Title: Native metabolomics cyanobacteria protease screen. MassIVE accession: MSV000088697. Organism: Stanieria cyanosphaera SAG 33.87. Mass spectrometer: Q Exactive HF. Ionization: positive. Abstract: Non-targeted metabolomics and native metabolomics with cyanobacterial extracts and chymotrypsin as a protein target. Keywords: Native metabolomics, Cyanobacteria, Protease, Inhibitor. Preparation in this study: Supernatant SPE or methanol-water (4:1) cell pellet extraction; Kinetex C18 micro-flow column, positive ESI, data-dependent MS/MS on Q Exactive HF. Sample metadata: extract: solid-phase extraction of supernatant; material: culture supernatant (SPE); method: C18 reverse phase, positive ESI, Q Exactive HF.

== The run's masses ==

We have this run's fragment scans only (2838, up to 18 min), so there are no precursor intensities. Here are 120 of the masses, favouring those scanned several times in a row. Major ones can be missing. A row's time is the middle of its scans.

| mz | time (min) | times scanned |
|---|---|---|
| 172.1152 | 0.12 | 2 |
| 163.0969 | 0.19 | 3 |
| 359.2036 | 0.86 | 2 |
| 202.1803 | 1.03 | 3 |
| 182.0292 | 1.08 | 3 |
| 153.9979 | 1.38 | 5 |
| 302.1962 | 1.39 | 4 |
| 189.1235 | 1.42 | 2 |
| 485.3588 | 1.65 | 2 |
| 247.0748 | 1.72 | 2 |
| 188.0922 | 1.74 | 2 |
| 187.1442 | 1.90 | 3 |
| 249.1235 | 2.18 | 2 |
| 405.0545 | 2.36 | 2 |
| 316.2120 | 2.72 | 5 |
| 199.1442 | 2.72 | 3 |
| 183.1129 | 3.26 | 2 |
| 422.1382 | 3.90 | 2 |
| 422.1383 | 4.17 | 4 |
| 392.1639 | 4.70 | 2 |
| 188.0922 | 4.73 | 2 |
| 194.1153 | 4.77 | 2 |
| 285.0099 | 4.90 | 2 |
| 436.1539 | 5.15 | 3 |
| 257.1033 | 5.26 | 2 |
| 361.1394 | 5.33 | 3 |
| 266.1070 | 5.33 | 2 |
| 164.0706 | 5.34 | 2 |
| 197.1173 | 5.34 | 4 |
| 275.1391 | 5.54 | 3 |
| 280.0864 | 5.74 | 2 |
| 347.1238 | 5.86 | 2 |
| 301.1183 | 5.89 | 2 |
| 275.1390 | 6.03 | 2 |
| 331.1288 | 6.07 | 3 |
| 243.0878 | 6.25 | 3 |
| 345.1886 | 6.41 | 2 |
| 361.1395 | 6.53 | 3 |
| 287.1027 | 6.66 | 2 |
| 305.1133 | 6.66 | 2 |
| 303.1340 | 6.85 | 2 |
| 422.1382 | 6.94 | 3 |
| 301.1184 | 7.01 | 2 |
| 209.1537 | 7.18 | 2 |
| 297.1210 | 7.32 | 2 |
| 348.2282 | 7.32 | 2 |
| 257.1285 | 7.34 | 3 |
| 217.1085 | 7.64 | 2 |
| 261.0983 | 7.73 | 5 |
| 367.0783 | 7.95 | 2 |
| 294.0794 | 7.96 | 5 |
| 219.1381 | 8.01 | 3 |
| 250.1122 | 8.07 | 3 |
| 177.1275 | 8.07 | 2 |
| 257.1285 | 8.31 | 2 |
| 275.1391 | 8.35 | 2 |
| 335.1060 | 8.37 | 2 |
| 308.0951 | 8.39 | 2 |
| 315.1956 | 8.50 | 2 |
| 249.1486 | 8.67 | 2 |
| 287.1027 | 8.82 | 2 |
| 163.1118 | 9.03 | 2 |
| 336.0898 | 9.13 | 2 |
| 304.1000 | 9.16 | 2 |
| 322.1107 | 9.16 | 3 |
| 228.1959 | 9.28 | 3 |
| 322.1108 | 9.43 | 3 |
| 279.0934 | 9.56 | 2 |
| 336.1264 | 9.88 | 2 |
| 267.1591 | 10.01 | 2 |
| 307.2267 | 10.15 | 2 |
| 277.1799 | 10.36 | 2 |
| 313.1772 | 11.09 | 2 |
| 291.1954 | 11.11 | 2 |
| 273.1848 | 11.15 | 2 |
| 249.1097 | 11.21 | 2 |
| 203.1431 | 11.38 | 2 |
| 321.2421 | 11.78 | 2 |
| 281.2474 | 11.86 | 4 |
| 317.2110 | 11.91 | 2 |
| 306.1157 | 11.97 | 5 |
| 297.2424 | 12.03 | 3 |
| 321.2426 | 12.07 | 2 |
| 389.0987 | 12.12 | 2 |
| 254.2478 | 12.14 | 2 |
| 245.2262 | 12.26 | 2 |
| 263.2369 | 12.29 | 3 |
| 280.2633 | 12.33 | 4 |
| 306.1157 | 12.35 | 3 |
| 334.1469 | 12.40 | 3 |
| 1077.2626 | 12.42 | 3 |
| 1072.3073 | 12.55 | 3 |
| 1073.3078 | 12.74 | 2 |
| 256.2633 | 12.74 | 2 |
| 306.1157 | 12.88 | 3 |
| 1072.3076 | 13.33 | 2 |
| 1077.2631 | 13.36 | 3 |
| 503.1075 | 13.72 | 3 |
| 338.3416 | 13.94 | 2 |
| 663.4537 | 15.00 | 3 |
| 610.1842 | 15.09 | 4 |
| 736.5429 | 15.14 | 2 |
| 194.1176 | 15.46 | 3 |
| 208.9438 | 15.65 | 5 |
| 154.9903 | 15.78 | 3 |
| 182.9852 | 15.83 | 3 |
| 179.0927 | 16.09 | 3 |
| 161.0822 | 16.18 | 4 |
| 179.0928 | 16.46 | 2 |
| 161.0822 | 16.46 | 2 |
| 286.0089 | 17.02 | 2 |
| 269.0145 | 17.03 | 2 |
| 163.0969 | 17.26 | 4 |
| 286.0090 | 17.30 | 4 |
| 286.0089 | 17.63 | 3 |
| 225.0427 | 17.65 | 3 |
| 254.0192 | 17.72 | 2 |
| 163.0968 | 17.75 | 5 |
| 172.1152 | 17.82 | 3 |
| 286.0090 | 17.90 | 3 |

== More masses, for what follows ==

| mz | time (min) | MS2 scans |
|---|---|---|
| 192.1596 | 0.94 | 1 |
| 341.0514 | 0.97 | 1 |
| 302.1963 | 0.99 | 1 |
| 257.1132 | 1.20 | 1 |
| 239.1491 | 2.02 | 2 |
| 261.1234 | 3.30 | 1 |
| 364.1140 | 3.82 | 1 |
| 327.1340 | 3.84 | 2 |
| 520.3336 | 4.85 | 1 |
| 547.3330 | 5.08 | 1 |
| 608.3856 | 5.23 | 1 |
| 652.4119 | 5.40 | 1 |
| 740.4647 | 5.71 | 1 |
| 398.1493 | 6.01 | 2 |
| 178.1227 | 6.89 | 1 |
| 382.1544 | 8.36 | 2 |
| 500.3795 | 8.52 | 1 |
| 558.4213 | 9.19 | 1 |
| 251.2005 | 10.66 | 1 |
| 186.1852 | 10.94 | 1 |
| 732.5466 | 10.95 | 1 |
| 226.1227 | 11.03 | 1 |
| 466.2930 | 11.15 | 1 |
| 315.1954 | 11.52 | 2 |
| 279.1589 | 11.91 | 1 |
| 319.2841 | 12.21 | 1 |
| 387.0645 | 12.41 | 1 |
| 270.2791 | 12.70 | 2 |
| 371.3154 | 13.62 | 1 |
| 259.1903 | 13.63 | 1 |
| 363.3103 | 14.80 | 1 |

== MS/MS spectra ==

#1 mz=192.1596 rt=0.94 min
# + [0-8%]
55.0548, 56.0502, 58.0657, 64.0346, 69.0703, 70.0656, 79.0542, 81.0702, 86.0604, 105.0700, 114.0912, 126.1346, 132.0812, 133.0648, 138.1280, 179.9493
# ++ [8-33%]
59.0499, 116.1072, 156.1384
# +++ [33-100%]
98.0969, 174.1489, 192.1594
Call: [M+H]+, C9H21NO3, C(C(C)O)N(CC(C)O)CC(C)O, Triisopropanolamine [level 2].
Peaks:
- 59.0499 C3H7O+
- 81.0702 C6H9+
- 98.0969 C6H12N+
- 114.0912 C6H12NO+
- 116.1072 C6H14NO+ (loss of C3H8O2)
- 138.1280 C9H16N+ (loss of 3 H2O)
- 156.1384 C9H18NO+ (loss of 2 H2O)
- 174.1489 C9H20NO2+ (loss of H2O)
- 192.1594 C9H22NO3+ precursor

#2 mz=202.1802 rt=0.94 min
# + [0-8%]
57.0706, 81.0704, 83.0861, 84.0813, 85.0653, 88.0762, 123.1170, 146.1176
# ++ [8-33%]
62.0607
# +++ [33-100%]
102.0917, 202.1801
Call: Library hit: 4-Hydroxy-1-(2-hydroxyethyl)-2,2,6,6-tetramethylpiperidine; C11H23NO2; [M+H]+; CC1(C)CC(O)CC(C)(C)N1CCO.
Peaks:
- 62.0607 C2H8NO+
- 81.0704 C6H9+
- 83.0861 C6H11+
- 84.0813 C5H10N+ tetrahydropyridinium (piperidine type)
- 85.0653 C5H9O+
- 88.0762 C4H10NO+
- 102.0917 C5H12NO+
- 123.1170 C9H15+
- 146.1176 C7H16NO2+ (loss of C4H8)
- 202.1801 C11H24NO2+ precursor

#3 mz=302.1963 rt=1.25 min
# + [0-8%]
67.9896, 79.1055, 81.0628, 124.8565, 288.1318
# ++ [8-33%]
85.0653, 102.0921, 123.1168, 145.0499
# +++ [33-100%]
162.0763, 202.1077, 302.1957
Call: Likely CC1(C)CC(O)CC(C)(C)N1CCOC(=O)CCC(=O)O (C15H27NO5, [M+H]+).
Structure candidates for C15H27NO5 [M+H]+, most likely first:
- CC1(C)CC(O)CC(C)(C)N1CCOC(=O)CCC(=O)O (72%)
- other (28%)
Peaks:
- 85.0653 C5H9O+
- 102.0921 C5H12NO+
- 123.1168 C9H15+
- 145.0499 C6H9O4+
- 162.0763 C6H12NO4+
- 202.1077 C9H16NO4+
- 302.1957 C15H28NO5+ precursor

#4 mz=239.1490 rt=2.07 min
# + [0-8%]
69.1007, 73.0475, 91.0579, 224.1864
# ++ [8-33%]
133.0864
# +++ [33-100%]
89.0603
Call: Likely pentaethylene glycol, OCCOCCOCCOCCOCCO (C10H22O6, [M+H]+).
Structure candidates for C10H22O6 [M+H]+, most likely first:
- pentaethylene glycol, OCCOCCOCCOCCOCCO (77%)
- other (23%)
Peaks:
- 89.0603 C4H9O2+
- 133.0864 C6H13O3+

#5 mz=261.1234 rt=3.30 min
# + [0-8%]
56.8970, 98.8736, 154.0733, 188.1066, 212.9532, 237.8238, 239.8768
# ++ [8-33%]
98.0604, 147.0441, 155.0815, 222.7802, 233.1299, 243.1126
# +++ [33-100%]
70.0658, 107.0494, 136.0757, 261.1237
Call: C14H16N2O3, seen as [M+H]+. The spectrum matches cyclo(tyrosyl-prolyl), O=C1C(Cc2ccc(O)cc2)N=C(O)C2CCCN12 (MSI level 2). Class: Carboxylic acids and derivatives.
Peaks:
- 70.0658 C4H8N+ pyrrolinium (proline/pyrrolidine immonium)
- 98.0604 C5H8NO+
- 107.0494 C7H7O+ hydroxybenzyl
- 136.0757 C8H10NO+ tyrosine immonium
- 147.0441 C9H7O2+
- 155.0815 C7H11N2O2+
- 188.1066 C12H14NO+ (loss of C2H3NO2)
- 233.1299 C13H17N2O2+ (loss of CO)
- 261.1237 C14H17N2O3+ precursor

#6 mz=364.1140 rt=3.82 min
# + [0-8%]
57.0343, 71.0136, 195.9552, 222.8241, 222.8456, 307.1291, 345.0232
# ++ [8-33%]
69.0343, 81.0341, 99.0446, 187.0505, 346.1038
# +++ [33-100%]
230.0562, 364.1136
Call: Likely 8-Hydroxy-5-deazaflavin, O=c1ccc2cc3c(=O)[nH]c(=O)[nH]c3n(CC(O)C(O)C(O)CO)c-2c1 (C16H17N3O7, [M+H]+).
Structure candidates for C16H17N3O7 [M+H]+, most likely first:
- 8-Hydroxy-5-deazaflavin, O=c1ccc2cc3c(=O)[nH]c(=O)[nH]c3n(CC(O)C(O)C(O)CO)c-2c1 (76%)
- other (24%)
Peaks:
- 57.0343 C3H5O+
- 69.0343 C4H5O+
- 71.0136 C3H3O2+
- 81.0341 C5H5O+
- 99.0446 C5H7O2+
- 187.0505 C10H7N2O2+
- 230.0562 C11H8N3O3+
- 346.1038 C16H16N3O6+ (loss of H2O)
- 364.1136 C16H18N3O7+ precursor

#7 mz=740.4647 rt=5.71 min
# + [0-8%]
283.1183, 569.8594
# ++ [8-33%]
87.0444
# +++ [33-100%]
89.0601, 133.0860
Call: Likely HO-PEG16-OH, OCCOCCOCCOCCOCCOCCOCCOCCOCCOCCOCCOCCOCCOCCOCCOCCO (C32H66O17, [M+NH4]+). Class: Organooxygen compounds.
Structure candidates for C32H66O17 [M+NH4]+, most likely first:
- HO-PEG16-OH, OCCOCCOCCOCCOCCOCCOCCOCCOCCOCCOCCOCCOCCOCCOCCOCCO (83%)
- other (17%)
Peaks:
- 87.0444 C4H7O2+
- 89.0601 C4H9O2+
- 133.0860 C6H13O3+
- 283.1183 C14H19O6+

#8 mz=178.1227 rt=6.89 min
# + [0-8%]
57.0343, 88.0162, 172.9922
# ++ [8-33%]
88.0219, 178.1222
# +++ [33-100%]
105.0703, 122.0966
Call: Likely N-Phenethylpropionamide, CCC(=O)NCCc1ccccc1 (C11H15NO, [M+H]+). Class: Benzene and substituted derivatives.
Structure candidates for C11H15NO [M+H]+, most likely first:
- N-Phenethylpropionamide, CCC(=O)NCCc1ccccc1 (76%)
- other (24%)
Peaks:
- 105.0703 C8H9+ (loss of C3H7NO)
- 122.0966 C8H12N+ (loss of C3H4O)
- 178.1222 C11H16NO+ precursor

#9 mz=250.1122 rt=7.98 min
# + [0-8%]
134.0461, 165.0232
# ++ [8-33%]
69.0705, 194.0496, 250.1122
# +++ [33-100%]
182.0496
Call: Tentatively N-(3-methylbut-2-enyl)-2-methylsulfanyl-7H-purin-6-amine, CSc1nc(NCC=C(C)C)c2[nH]cnc2n1 (C11H15N5S, [M+H]+).
Structure candidates for C11H15N5S [M+H]+, most likely first:
- N-(3-methylbut-2-enyl)-2-methylsulfanyl-7H-purin-6-amine, CSc1nc(NCC=C(C)C)c2[nH]cnc2n1 (62%)
- other (38%)
Peaks:
- 69.0705 C5H9+
- 134.0461 C5H4N5+
- 182.0496 C6H8N5S+ (loss of C5H8)
- 194.0496 C7H8N5S+ (loss of C4H8)
- 250.1122 C11H16N5S+ precursor

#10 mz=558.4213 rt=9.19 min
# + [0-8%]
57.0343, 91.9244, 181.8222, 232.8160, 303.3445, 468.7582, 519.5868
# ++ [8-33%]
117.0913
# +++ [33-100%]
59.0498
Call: PPG (9), CC(O)COC(C)COC(C)COC(C)COC(C)COC(C)COC(C)COC(C)COC(C)CO; C27H56O10, [M+NH4]+. No standard was run. Class: Organooxygen compounds.
Structure candidates for C27H56O10 [M+NH4]+, most likely first:
- PPG (9), CC(O)COC(C)COC(C)COC(C)COC(C)COC(C)COC(C)COC(C)COC(C)CO (95%)
- other (5%)
Peaks:
- 57.0343 C3H5O+
- 59.0498 C3H7O+
- 117.0913 C6H13O2+

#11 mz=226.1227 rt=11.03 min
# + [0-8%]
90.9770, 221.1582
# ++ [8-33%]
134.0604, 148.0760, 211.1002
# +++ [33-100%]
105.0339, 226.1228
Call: Likely [4-(dimethylamino)phenyl]-phenylmethanone, CN(C)c1ccc(C(=O)c2ccccc2)cc1 (C15H15NO, [M+H]+). Class: Benzene and substituted derivatives.
Structure candidates for C15H15NO [M+H]+, most likely first:
- [4-(dimethylamino)phenyl]-phenylmethanone, CN(C)c1ccc(C(=O)c2ccccc2)cc1 (71%)
- other (29%)
Peaks:
- 105.0339 C7H5O+ benzoyl
- 134.0604 C8H8NO+ (loss of C7H8)
- 148.0760 C9H10NO+ (loss of C6H6)
- 211.1002 C14H13NO+•
- 226.1228 C15H16NO+ precursor

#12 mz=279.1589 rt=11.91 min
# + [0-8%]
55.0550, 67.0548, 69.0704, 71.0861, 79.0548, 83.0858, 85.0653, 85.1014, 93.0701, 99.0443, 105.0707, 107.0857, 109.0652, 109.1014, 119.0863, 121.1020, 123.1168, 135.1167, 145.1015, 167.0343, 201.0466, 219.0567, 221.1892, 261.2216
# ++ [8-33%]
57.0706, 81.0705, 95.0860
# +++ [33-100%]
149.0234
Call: Tentatively Dibutyl phthalate, CCCCOC(=O)c1ccccc1C(=O)OCCCC or a related isomer (C16H22O4, [M+H]+). Class: Benzene and substituted derivatives.
Peaks:
- 57.0706 C4H9+
- 67.0548 C5H7+
- 71.0861 C5H11+
- 81.0705 C6H9+
- 95.0860 C7H11+
- 109.0652 C7H9O+
- 109.1014 C8H13+
- 149.0234 C8H5O3+

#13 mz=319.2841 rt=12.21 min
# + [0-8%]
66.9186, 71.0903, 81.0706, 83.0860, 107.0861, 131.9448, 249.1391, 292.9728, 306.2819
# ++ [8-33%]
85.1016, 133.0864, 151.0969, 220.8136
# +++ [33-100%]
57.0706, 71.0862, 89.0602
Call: Putatively Triethylene Glycol Monododecyl Ether (C18H38O4, [M+H]+): C(CCCCCCCCCCC)OCCOCCOCCO Chain isomers are possible.
Peaks:
- 57.0706 C4H9+
- 71.0862 C5H11+
- 85.1016 C6H13+
- 151.0969 C6H15O4+

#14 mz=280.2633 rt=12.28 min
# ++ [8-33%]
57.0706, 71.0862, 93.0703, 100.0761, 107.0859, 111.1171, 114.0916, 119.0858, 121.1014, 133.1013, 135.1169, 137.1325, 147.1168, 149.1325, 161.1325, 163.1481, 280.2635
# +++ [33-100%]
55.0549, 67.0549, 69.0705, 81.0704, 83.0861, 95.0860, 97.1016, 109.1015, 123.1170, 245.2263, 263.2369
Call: Tentatively the lipid FA 18:2 amide (C18H33NO, [M+H]+).
Peaks:
- 55.0549 C4H7+
- 57.0706 C4H9+
- 67.0549 C5H7+
- 69.0705 C5H9+
- 71.0862 C5H11+
- 81.0704 C6H9+
- 83.0861 C6H11+
- 93.0703 C7H9+
- 95.0860 C7H11+
- 97.1016 C7H13+
- 100.0761 C5H10NO+
- 107.0859 C8H11+
- 109.1015 C8H13+
- 111.1171 C8H15+
- 114.0916 C6H12NO+
- 119.0858 C9H11+
- 121.1014 C9H13+
- 123.1170 C9H15+
- 133.1013 C10H13+
- 135.1169 C10H15+
- 137.1325 C10H17+
- 147.1168 C11H15+
- 149.1325 C11H17+
- 163.1481 C12H19+
- 245.2263 C18H29+ (loss of H2O + NH3)
- 263.2369 C18H31O+ (loss of NH3)
- 280.2635 C18H34NO+ precursor

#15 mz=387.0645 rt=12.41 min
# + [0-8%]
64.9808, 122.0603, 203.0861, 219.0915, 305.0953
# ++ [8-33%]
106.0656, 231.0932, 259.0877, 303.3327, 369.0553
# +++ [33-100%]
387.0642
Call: Likely Cc1ccc(N=Nc2c(O)c(C(=O)O)cc3ccccc23)c(S(=O)(=O)O)c1 (C18H14N2O6S, [M+H]+). Class: Naphthalenes.
Structure candidates for C18H14N2O6S [M+H]+, most likely first:
- Cc1ccc(N=Nc2c(O)c(C(=O)O)cc3ccccc23)c(S(=O)(=O)O)c1 (82%)
- other (18%)
Peaks:
- 106.0656 C7H8N+
- 122.0603 C7H8NO+
- 219.0915 C15H11N2+
- 231.0932 C16H11N2+
- 259.0877 C17H11N2O+
- 369.0553 C18H13N2O5S+ (loss of H2O)
- 387.0642 C18H15N2O6S+ precursor

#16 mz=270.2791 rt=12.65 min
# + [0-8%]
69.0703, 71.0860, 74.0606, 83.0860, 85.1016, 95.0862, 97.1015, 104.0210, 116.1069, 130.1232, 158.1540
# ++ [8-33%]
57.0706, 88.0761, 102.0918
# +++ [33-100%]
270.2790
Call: Tentatively Heptadecanamide, CCCCCCCCCCCCCCCCC(N)=O or a related isomer (C17H35NO, [M+H]+). Class: Fatty Acyls.
Peaks:
- 57.0706 C4H9+
- 69.0703 C5H9+
- 71.0860 C5H11+
- 74.0606 C3H8NO+
- 83.0860 C6H11+
- 85.1016 C6H13+
- 88.0761 C4H10NO+
- 95.0862 C7H11+
- 97.1015 C7H13+
- 102.0918 C5H12NO+
- 116.1069 C6H14NO+
- 130.1232 C7H16NO+
- 158.1540 C9H20NO+
- 270.2790 C17H36NO+ precursor

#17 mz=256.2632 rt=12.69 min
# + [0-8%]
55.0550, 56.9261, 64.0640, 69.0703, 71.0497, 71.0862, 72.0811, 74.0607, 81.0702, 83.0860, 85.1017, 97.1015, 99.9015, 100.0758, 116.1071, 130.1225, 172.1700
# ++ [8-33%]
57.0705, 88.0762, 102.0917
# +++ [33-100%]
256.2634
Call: C16H33NO, seen as [M+H]+. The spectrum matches Palmitamide, CCCCCCCCCCCCCCCC(N)=O (MSI level 2). The spectrum does not place double bonds or branches. Class: Lipids and lipid-like molecules / Fatty Acyls.
Peaks:
- 55.0550 C4H7+
- 57.0705 C4H9+
- 69.0703 C5H9+
- 71.0497 C4H7O+
- 71.0862 C5H11+
- 74.0607 C3H8NO+
- 81.0702 C6H9+
- 83.0860 C6H11+
- 85.1017 C6H13+
- 88.0762 C4H10NO+
- 97.1015 C7H13+
- 100.0758 C5H10NO+
- 102.0917 C5H12NO+
- 116.1071 C6H14NO+
- 130.1225 C7H16NO+
- 256.2634 C16H34NO+ precursor

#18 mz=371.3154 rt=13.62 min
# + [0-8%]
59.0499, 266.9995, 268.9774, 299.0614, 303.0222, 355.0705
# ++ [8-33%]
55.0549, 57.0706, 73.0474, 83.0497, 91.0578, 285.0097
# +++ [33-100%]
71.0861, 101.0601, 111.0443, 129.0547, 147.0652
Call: Level 2: Di(2-ethylhexyl) adipate | C22H42O4 | [M+H]+ | CCCCC(CC)COC(=O)CCCCC(=O)OCC(CC)CCCC. Class: Lipids and lipid-like molecules / Fatty Acyls.
Peaks:
- 55.0549 C4H7+
- 57.0706 C4H9+
- 71.0861 C5H11+
- 83.0497 C5H7O+
- 101.0601 C5H9O2+
- 111.0443 C6H7O2+
- 129.0547 C6H9O3+
- 147.0652 C6H11O4+

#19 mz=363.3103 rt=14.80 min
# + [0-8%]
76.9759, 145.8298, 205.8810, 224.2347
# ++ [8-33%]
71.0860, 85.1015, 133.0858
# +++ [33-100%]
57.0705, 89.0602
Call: 3,6,9,12-Tetraoxatetracosan-1-ol, CCCCCCCCCCCCOCCOCCOCCOCCO or a close isomer (C20H42O5, [M+H]+). Class: Organooxygen compounds.
Structure candidates for C20H42O5 [M+H]+, most likely first:
- 3,6,9,12-Tetraoxatetracosan-1-ol, CCCCCCCCCCCCOCCOCCOCCOCCO (45%)
- other (55%)
Peaks:
- 57.0705 C4H9+
- 71.0860 C5H11+
- 85.1015 C6H13+

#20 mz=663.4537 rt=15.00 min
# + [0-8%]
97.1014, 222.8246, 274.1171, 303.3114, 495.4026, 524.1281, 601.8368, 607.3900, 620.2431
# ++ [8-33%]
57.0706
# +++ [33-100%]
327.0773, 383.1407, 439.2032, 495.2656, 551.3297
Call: [M+H]+ of C42H63O4P; probably Tris(2,4-di-tert-butylphenyl)phosphate, CC(C)(C)c1ccc(OP(=O)(Oc2ccc(C(C)(C)C)cc2C(C)(C)C)Oc2ccc(C(C)(C)C)cc2C(C)(C)C)c(C(C)(C)C)c1 or a near isomer. Class: Organic phosphoric acids and derivatives.
Structure candidates for C42H63O4P [M+H]+, most likely first:
- Tris(2,4-di-tert-butylphenyl)phosphate, CC(C)(C)c1ccc(OP(=O)(Oc2ccc(C(C)(C)C)cc2C(C)(C)C)Oc2ccc(C(C)(C)C)cc2C(C)(C)C)c(C(C)(C)C)c1 (49%)
- tris(3,5-ditert-butylphenyl) phosphate, CC(C)(C)c1cc(OP(=O)(Oc2cc(C(C)(C)C)cc(C(C)(C)C)c2)Oc2cc(C(C)(C)C)cc(C(C)(C)C)c2)cc(C(C)(C)C)c1 (5%)
- tris[2-(2,4,4-trimethylpentan-2-yl)phenyl] phosphate, CC(C)(C)CC(C)(C)c1ccccc1OP(=O)(Oc1ccccc1C(C)(C)CC(C)(C)C)Oc1ccccc1C(C)(C)CC(C)(C)C (5%)
- other (41%)
Peaks:
- 57.0706 C4H9+
- 97.1014 C7H13+
- 383.1407 C22H24O4P+
- 439.2032 C26H32O4P+
- 495.2656 C30H40O4P+
- 551.3297 C34H48O4P+

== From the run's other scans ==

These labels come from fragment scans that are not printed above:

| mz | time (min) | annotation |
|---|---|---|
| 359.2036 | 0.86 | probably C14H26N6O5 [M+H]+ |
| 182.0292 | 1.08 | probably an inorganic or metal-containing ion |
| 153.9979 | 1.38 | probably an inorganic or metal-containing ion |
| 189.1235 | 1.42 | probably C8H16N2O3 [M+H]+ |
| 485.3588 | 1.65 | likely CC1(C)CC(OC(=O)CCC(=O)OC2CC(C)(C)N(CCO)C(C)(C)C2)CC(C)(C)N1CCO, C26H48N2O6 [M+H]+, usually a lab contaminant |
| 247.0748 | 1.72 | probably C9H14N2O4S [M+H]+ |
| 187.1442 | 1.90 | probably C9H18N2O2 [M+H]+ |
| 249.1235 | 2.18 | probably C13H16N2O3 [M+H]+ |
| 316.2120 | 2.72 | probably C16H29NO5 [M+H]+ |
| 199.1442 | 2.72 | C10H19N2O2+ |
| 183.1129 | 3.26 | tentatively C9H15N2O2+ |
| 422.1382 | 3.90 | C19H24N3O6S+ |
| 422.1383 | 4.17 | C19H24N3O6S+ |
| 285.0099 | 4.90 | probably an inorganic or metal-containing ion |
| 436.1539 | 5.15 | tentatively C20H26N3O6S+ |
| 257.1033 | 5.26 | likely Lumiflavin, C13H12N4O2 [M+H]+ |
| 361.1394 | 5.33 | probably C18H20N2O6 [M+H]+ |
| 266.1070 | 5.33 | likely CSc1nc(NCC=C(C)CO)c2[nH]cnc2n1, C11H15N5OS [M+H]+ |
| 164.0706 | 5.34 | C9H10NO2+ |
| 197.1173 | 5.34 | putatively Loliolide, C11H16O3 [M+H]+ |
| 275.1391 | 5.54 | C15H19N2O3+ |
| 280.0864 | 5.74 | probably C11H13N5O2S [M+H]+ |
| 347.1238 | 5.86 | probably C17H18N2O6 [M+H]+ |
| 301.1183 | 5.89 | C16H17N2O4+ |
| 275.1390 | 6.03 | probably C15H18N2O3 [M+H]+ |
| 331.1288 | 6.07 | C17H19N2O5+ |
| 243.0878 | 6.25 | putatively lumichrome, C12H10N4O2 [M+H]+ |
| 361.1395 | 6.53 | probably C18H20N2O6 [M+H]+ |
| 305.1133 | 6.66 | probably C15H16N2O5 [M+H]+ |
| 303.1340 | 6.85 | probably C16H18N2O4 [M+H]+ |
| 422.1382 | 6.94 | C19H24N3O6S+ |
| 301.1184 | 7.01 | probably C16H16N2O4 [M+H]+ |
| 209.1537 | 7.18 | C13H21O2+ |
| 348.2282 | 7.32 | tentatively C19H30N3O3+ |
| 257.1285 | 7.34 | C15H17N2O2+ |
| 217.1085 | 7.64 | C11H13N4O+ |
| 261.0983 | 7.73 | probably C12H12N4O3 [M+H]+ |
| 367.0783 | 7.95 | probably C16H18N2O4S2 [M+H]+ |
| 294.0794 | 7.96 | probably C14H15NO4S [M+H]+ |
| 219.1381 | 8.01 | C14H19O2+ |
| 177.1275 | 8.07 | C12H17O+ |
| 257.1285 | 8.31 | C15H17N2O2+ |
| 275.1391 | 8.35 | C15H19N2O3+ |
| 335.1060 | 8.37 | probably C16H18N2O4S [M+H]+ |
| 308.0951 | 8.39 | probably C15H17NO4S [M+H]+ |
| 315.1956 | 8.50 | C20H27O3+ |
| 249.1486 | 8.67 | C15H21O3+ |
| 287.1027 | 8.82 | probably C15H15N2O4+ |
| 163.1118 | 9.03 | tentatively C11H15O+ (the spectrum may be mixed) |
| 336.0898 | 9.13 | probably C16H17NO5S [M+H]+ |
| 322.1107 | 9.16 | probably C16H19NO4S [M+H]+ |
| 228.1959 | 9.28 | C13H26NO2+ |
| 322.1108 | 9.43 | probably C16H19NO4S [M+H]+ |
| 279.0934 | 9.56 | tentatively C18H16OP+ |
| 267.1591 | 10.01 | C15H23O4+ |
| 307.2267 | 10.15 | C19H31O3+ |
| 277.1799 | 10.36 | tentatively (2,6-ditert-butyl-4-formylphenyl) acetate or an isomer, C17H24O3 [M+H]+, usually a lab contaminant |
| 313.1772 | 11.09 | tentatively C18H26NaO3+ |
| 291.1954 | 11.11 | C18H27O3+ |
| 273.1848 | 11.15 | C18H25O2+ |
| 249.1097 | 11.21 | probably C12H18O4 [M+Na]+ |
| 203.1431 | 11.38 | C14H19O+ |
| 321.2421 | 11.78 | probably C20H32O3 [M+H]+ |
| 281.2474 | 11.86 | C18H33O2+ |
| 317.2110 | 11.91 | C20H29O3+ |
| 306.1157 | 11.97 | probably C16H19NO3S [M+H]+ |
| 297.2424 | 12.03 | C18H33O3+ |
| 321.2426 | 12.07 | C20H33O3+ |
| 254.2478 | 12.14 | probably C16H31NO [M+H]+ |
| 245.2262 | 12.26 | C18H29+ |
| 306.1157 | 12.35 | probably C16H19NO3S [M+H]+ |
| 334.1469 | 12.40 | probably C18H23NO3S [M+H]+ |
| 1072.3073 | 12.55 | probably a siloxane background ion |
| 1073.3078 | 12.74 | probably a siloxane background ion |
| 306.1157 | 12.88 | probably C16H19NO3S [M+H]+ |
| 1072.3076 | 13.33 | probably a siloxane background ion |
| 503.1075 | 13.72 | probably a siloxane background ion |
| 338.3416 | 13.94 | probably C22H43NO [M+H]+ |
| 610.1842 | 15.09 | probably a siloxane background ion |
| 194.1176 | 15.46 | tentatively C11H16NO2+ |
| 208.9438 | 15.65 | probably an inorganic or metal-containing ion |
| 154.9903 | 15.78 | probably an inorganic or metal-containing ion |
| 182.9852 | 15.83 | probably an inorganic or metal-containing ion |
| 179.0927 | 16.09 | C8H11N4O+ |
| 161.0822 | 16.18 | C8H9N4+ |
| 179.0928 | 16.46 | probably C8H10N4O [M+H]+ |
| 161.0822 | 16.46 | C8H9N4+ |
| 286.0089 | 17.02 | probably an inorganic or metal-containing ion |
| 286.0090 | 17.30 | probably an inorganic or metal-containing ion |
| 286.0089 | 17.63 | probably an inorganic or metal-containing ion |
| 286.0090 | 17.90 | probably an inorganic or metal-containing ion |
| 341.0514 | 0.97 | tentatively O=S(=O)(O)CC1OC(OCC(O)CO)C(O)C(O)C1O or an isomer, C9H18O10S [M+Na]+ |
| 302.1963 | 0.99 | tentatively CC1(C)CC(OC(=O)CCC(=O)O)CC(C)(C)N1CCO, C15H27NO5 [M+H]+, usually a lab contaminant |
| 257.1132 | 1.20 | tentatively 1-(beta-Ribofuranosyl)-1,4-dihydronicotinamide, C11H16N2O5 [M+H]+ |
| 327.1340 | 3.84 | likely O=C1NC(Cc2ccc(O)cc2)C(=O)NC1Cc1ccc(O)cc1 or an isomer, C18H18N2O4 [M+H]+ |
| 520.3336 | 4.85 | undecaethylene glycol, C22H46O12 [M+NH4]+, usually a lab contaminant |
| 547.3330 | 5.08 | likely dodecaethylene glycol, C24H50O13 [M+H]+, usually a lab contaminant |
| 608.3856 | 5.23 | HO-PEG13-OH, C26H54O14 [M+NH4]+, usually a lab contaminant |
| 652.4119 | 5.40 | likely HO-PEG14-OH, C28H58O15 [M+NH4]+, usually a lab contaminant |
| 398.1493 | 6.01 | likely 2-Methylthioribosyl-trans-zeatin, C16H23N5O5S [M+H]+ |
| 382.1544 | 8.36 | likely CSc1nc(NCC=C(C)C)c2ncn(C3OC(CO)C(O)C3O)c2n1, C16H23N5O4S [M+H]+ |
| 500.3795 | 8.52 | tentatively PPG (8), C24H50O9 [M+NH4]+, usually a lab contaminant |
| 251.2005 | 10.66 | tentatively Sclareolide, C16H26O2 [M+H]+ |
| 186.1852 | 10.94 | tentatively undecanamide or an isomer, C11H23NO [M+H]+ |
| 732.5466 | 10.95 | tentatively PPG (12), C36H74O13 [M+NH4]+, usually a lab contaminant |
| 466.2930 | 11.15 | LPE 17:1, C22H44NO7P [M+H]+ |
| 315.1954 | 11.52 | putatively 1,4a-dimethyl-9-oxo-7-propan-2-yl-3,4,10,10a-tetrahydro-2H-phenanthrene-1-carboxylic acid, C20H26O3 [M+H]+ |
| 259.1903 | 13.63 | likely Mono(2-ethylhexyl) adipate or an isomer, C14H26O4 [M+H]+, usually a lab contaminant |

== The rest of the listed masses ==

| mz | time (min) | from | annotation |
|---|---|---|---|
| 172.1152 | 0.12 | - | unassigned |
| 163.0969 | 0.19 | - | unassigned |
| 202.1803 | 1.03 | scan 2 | putatively 4-Hydroxy-1-(2-hydroxyethyl)-2,2,6,6-tetramethylpiperidine, C11H23NO2 [M+H]+, usually a lab contaminant |
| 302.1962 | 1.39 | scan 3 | likely CC1(C)CC(O)CC(C)(C)N1CCOC(=O)CCC(=O)O, C15H27NO5 [M+H]+, usually a lab contaminant |
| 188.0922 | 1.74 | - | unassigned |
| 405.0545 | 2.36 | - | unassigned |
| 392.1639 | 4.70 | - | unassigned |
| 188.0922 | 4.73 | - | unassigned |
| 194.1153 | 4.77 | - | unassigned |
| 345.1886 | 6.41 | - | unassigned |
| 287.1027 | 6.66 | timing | probably [M+H-H2O]+ of the molecule that gives 305.1133 (C15H16N2O5) |
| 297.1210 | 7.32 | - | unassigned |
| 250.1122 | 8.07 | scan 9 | tentatively N-(3-methylbut-2-enyl)-2-methylsulfanyl-7H-purin-6-amine, C11H15N5S [M+H]+ |
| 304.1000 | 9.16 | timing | probably [M+H-H2O]+ of the molecule that gives 322.1107 (C16H19NO4S) |
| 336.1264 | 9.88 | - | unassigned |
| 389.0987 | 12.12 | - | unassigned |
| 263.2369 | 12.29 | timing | probably [M+H-NH3]+ of the molecule that gives 280.2633 (tentatively FA 18:2 amide) |
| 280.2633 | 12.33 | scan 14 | tentatively FA 18:2 amide, C18H33NO [M+H]+ |
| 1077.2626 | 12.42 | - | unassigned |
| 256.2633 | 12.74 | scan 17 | putatively Palmitamide or an isomer, C16H33NO [M+H]+, usually a lab contaminant |
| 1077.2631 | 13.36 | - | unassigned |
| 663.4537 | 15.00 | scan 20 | likely Tris(2,4-di-tert-butylphenyl)phosphate or an isomer, C42H63O4P [M+H]+, usually a lab contaminant |
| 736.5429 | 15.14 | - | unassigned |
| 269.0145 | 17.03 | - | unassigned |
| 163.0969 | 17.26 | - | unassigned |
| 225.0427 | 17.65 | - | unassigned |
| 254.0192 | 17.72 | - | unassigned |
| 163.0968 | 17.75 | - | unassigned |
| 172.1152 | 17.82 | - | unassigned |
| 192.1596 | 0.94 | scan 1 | putatively Triisopropanolamine, C9H21NO3 [M+H]+, usually a lab contaminant |
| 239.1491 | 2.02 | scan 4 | likely pentaethylene glycol, C10H22O6 [M+H]+, usually a lab contaminant |
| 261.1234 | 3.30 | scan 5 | putatively cyclo(tyrosyl-prolyl), C14H16N2O3 [M+H]+ |
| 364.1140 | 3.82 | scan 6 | likely 8-Hydroxy-5-deazaflavin, C16H17N3O7 [M+H]+ |
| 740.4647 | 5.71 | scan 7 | likely HO-PEG16-OH, C32H66O17 [M+NH4]+, usually a lab contaminant |
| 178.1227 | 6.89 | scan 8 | likely N-Phenethylpropionamide, C11H15NO [M+H]+ |
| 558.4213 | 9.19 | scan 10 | PPG (9), C27H56O10 [M+NH4]+, usually a lab contaminant |
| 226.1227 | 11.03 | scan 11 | likely [4-(dimethylamino)phenyl]-phenylmethanone, C15H15NO [M+H]+, usually a lab contaminant |
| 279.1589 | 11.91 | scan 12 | tentatively Dibutyl phthalate or an isomer, C16H22O4 [M+H]+, usually a lab contaminant |
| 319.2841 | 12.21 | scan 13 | putatively Triethylene Glycol Monododecyl Ether or an isomer, C18H38O4 [M+H]+, usually a lab contaminant |
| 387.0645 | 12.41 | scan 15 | likely Cc1ccc(N=Nc2c(O)c(C(=O)O)cc3ccccc23)c(S(=O)(=O)O)c1, C18H14N2O6S [M+H]+ |
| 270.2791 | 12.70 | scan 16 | tentatively Heptadecanamide or an isomer, C17H35NO [M+H]+, usually a lab contaminant |
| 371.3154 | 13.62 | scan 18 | putatively Di(2-ethylhexyl) adipate, C22H42O4 [M+H]+, usually a lab contaminant |
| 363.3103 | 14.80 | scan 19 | 3,6,9,12-Tetraoxatetracosan-1-ol or an isomer, C20H42O5 [M+H]+, usually a lab contaminant |

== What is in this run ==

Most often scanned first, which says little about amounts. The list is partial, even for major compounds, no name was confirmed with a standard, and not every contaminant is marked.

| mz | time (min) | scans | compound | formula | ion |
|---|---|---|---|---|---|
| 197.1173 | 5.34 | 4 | putatively Loliolide | C11H16O3 | [M+H]+ |
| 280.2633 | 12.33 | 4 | tentatively FA 18:2 amide | C18H33NO | [M+H]+ |
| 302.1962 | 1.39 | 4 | likely CC1(C)CC(O)CC(C)(C)N1CCOC(=O)CCC(=O)O, usually a lab contaminant | C15H27NO5 | [M+H]+ |
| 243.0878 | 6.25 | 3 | putatively lumichrome | C12H10N4O2 | [M+H]+ |
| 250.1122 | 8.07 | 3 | tentatively N-(3-methylbut-2-enyl)-2-methylsulfanyl-7H-purin-6-amine | C11H15N5S | [M+H]+ |
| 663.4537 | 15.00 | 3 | likely Tris(2,4-di-tert-butylphenyl)phosphate or an isomer, usually a lab contaminant | C42H63O4P | [M+H]+ |
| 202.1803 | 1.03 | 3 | putatively 4-Hydroxy-1-(2-hydroxyethyl)-2,2,6,6-tetramethylpiperidine, usually a lab contaminant | C11H23NO2 | [M+H]+ |
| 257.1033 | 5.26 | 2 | likely Lumiflavin | C13H12N4O2 | [M+H]+ |
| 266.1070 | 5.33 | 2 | likely CSc1nc(NCC=C(C)CO)c2[nH]cnc2n1 | C11H15N5OS | [M+H]+ |
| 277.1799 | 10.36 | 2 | tentatively (2,6-ditert-butyl-4-formylphenyl) acetate or an isomer, usually a lab contaminant | C17H24O3 | [M+H]+ |
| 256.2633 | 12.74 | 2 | putatively Palmitamide or an isomer, usually a lab contaminant | C16H33NO | [M+H]+ |
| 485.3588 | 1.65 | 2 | likely CC1(C)CC(OC(=O)CCC(=O)OC2CC(C)(C)N(CCO)C(C)(C)C2)CC(C)(C)N1CCO, usually a lab contaminant | C26H48N2O6 | [M+H]+ |
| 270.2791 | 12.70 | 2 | tentatively Heptadecanamide or an isomer, usually a lab contaminant | C17H35NO | [M+H]+ |
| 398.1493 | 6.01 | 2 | likely 2-Methylthioribosyl-trans-zeatin | C16H23N5O5S | [M+H]+ |
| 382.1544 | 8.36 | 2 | likely CSc1nc(NCC=C(C)C)c2ncn(C3OC(CO)C(O)C3O)c2n1 | C16H23N5O4S | [M+H]+ |
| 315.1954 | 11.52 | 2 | putatively 1,4a-dimethyl-9-oxo-7-propan-2-yl-3,4,10,10a-tetrahydro-2H-phenanthrene-1-carboxylic acid | C20H26O3 | [M+H]+ |
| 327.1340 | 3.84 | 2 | likely O=C1NC(Cc2ccc(O)cc2)C(=O)NC1Cc1ccc(O)cc1 or an isomer | C18H18N2O4 | [M+H]+ |
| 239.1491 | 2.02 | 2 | likely pentaethylene glycol, usually a lab contaminant | C10H22O6 | [M+H]+ |
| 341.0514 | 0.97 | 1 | tentatively O=S(=O)(O)CC1OC(OCC(O)CO)C(O)C(O)C1O or an isomer | C9H18O10S | [M+Na]+ |
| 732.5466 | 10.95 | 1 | tentatively PPG (12), usually a lab contaminant | C36H74O13 | [M+NH4]+ |
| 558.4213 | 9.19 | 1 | PPG (9), usually a lab contaminant | C27H56O10 | [M+NH4]+ |
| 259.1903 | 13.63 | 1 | likely Mono(2-ethylhexyl) adipate or an isomer, usually a lab contaminant | C14H26O4 | [M+H]+ |
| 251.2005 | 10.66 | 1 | tentatively Sclareolide | C16H26O2 | [M+H]+ |
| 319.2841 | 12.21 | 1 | putatively Triethylene Glycol Monododecyl Ether or an isomer, usually a lab contaminant | C18H38O4 | [M+H]+ |
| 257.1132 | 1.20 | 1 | tentatively 1-(beta-Ribofuranosyl)-1,4-dihydronicotinamide | C11H16N2O5 | [M+H]+ |
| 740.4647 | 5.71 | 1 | likely HO-PEG16-OH, usually a lab contaminant | C32H66O17 | [M+NH4]+ |
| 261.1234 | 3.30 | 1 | putatively cyclo(tyrosyl-prolyl) | C14H16N2O3 | [M+H]+ |
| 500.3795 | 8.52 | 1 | tentatively PPG (8), usually a lab contaminant | C24H50O9 | [M+NH4]+ |
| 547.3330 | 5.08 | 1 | likely dodecaethylene glycol, usually a lab contaminant | C24H50O13 | [M+H]+ |
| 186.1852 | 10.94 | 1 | tentatively undecanamide or an isomer | C11H23NO | [M+H]+ |
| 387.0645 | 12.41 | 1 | likely Cc1ccc(N=Nc2c(O)c(C(=O)O)cc3ccccc23)c(S(=O)(=O)O)c1 | C18H14N2O6S | [M+H]+ |
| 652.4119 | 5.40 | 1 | likely HO-PEG14-OH, usually a lab contaminant | C28H58O15 | [M+NH4]+ |
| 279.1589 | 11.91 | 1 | tentatively Dibutyl phthalate or an isomer, usually a lab contaminant | C16H22O4 | [M+H]+ |
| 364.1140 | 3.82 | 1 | likely 8-Hydroxy-5-deazaflavin | C16H17N3O7 | [M+H]+ |
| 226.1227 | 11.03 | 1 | likely [4-(dimethylamino)phenyl]-phenylmethanone, usually a lab contaminant | C15H15NO | [M+H]+ |
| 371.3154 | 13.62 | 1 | putatively Di(2-ethylhexyl) adipate, usually a lab contaminant | C22H42O4 | [M+H]+ |
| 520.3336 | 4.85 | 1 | undecaethylene glycol, usually a lab contaminant | C22H46O12 | [M+NH4]+ |
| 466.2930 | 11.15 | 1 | LPE 17:1 | C22H44NO7P | [M+H]+ |
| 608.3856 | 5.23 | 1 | HO-PEG13-OH, usually a lab contaminant | C26H54O14 | [M+NH4]+ |
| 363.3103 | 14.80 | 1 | 3,6,9,12-Tetraoxatetracosan-1-ol or an isomer, usually a lab contaminant | C20H42O5 | [M+H]+ |
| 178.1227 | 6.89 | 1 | likely N-Phenethylpropionamide | C11H15NO | [M+H]+ |
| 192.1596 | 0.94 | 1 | putatively Triisopropanolamine, usually a lab contaminant | C9H21NO3 | [M+H]+ |
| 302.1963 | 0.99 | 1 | tentatively CC1(C)CC(OC(=O)CCC(=O)O)CC(C)(C)N1CCO, usually a lab contaminant | C15H27NO5 | [M+H]+ |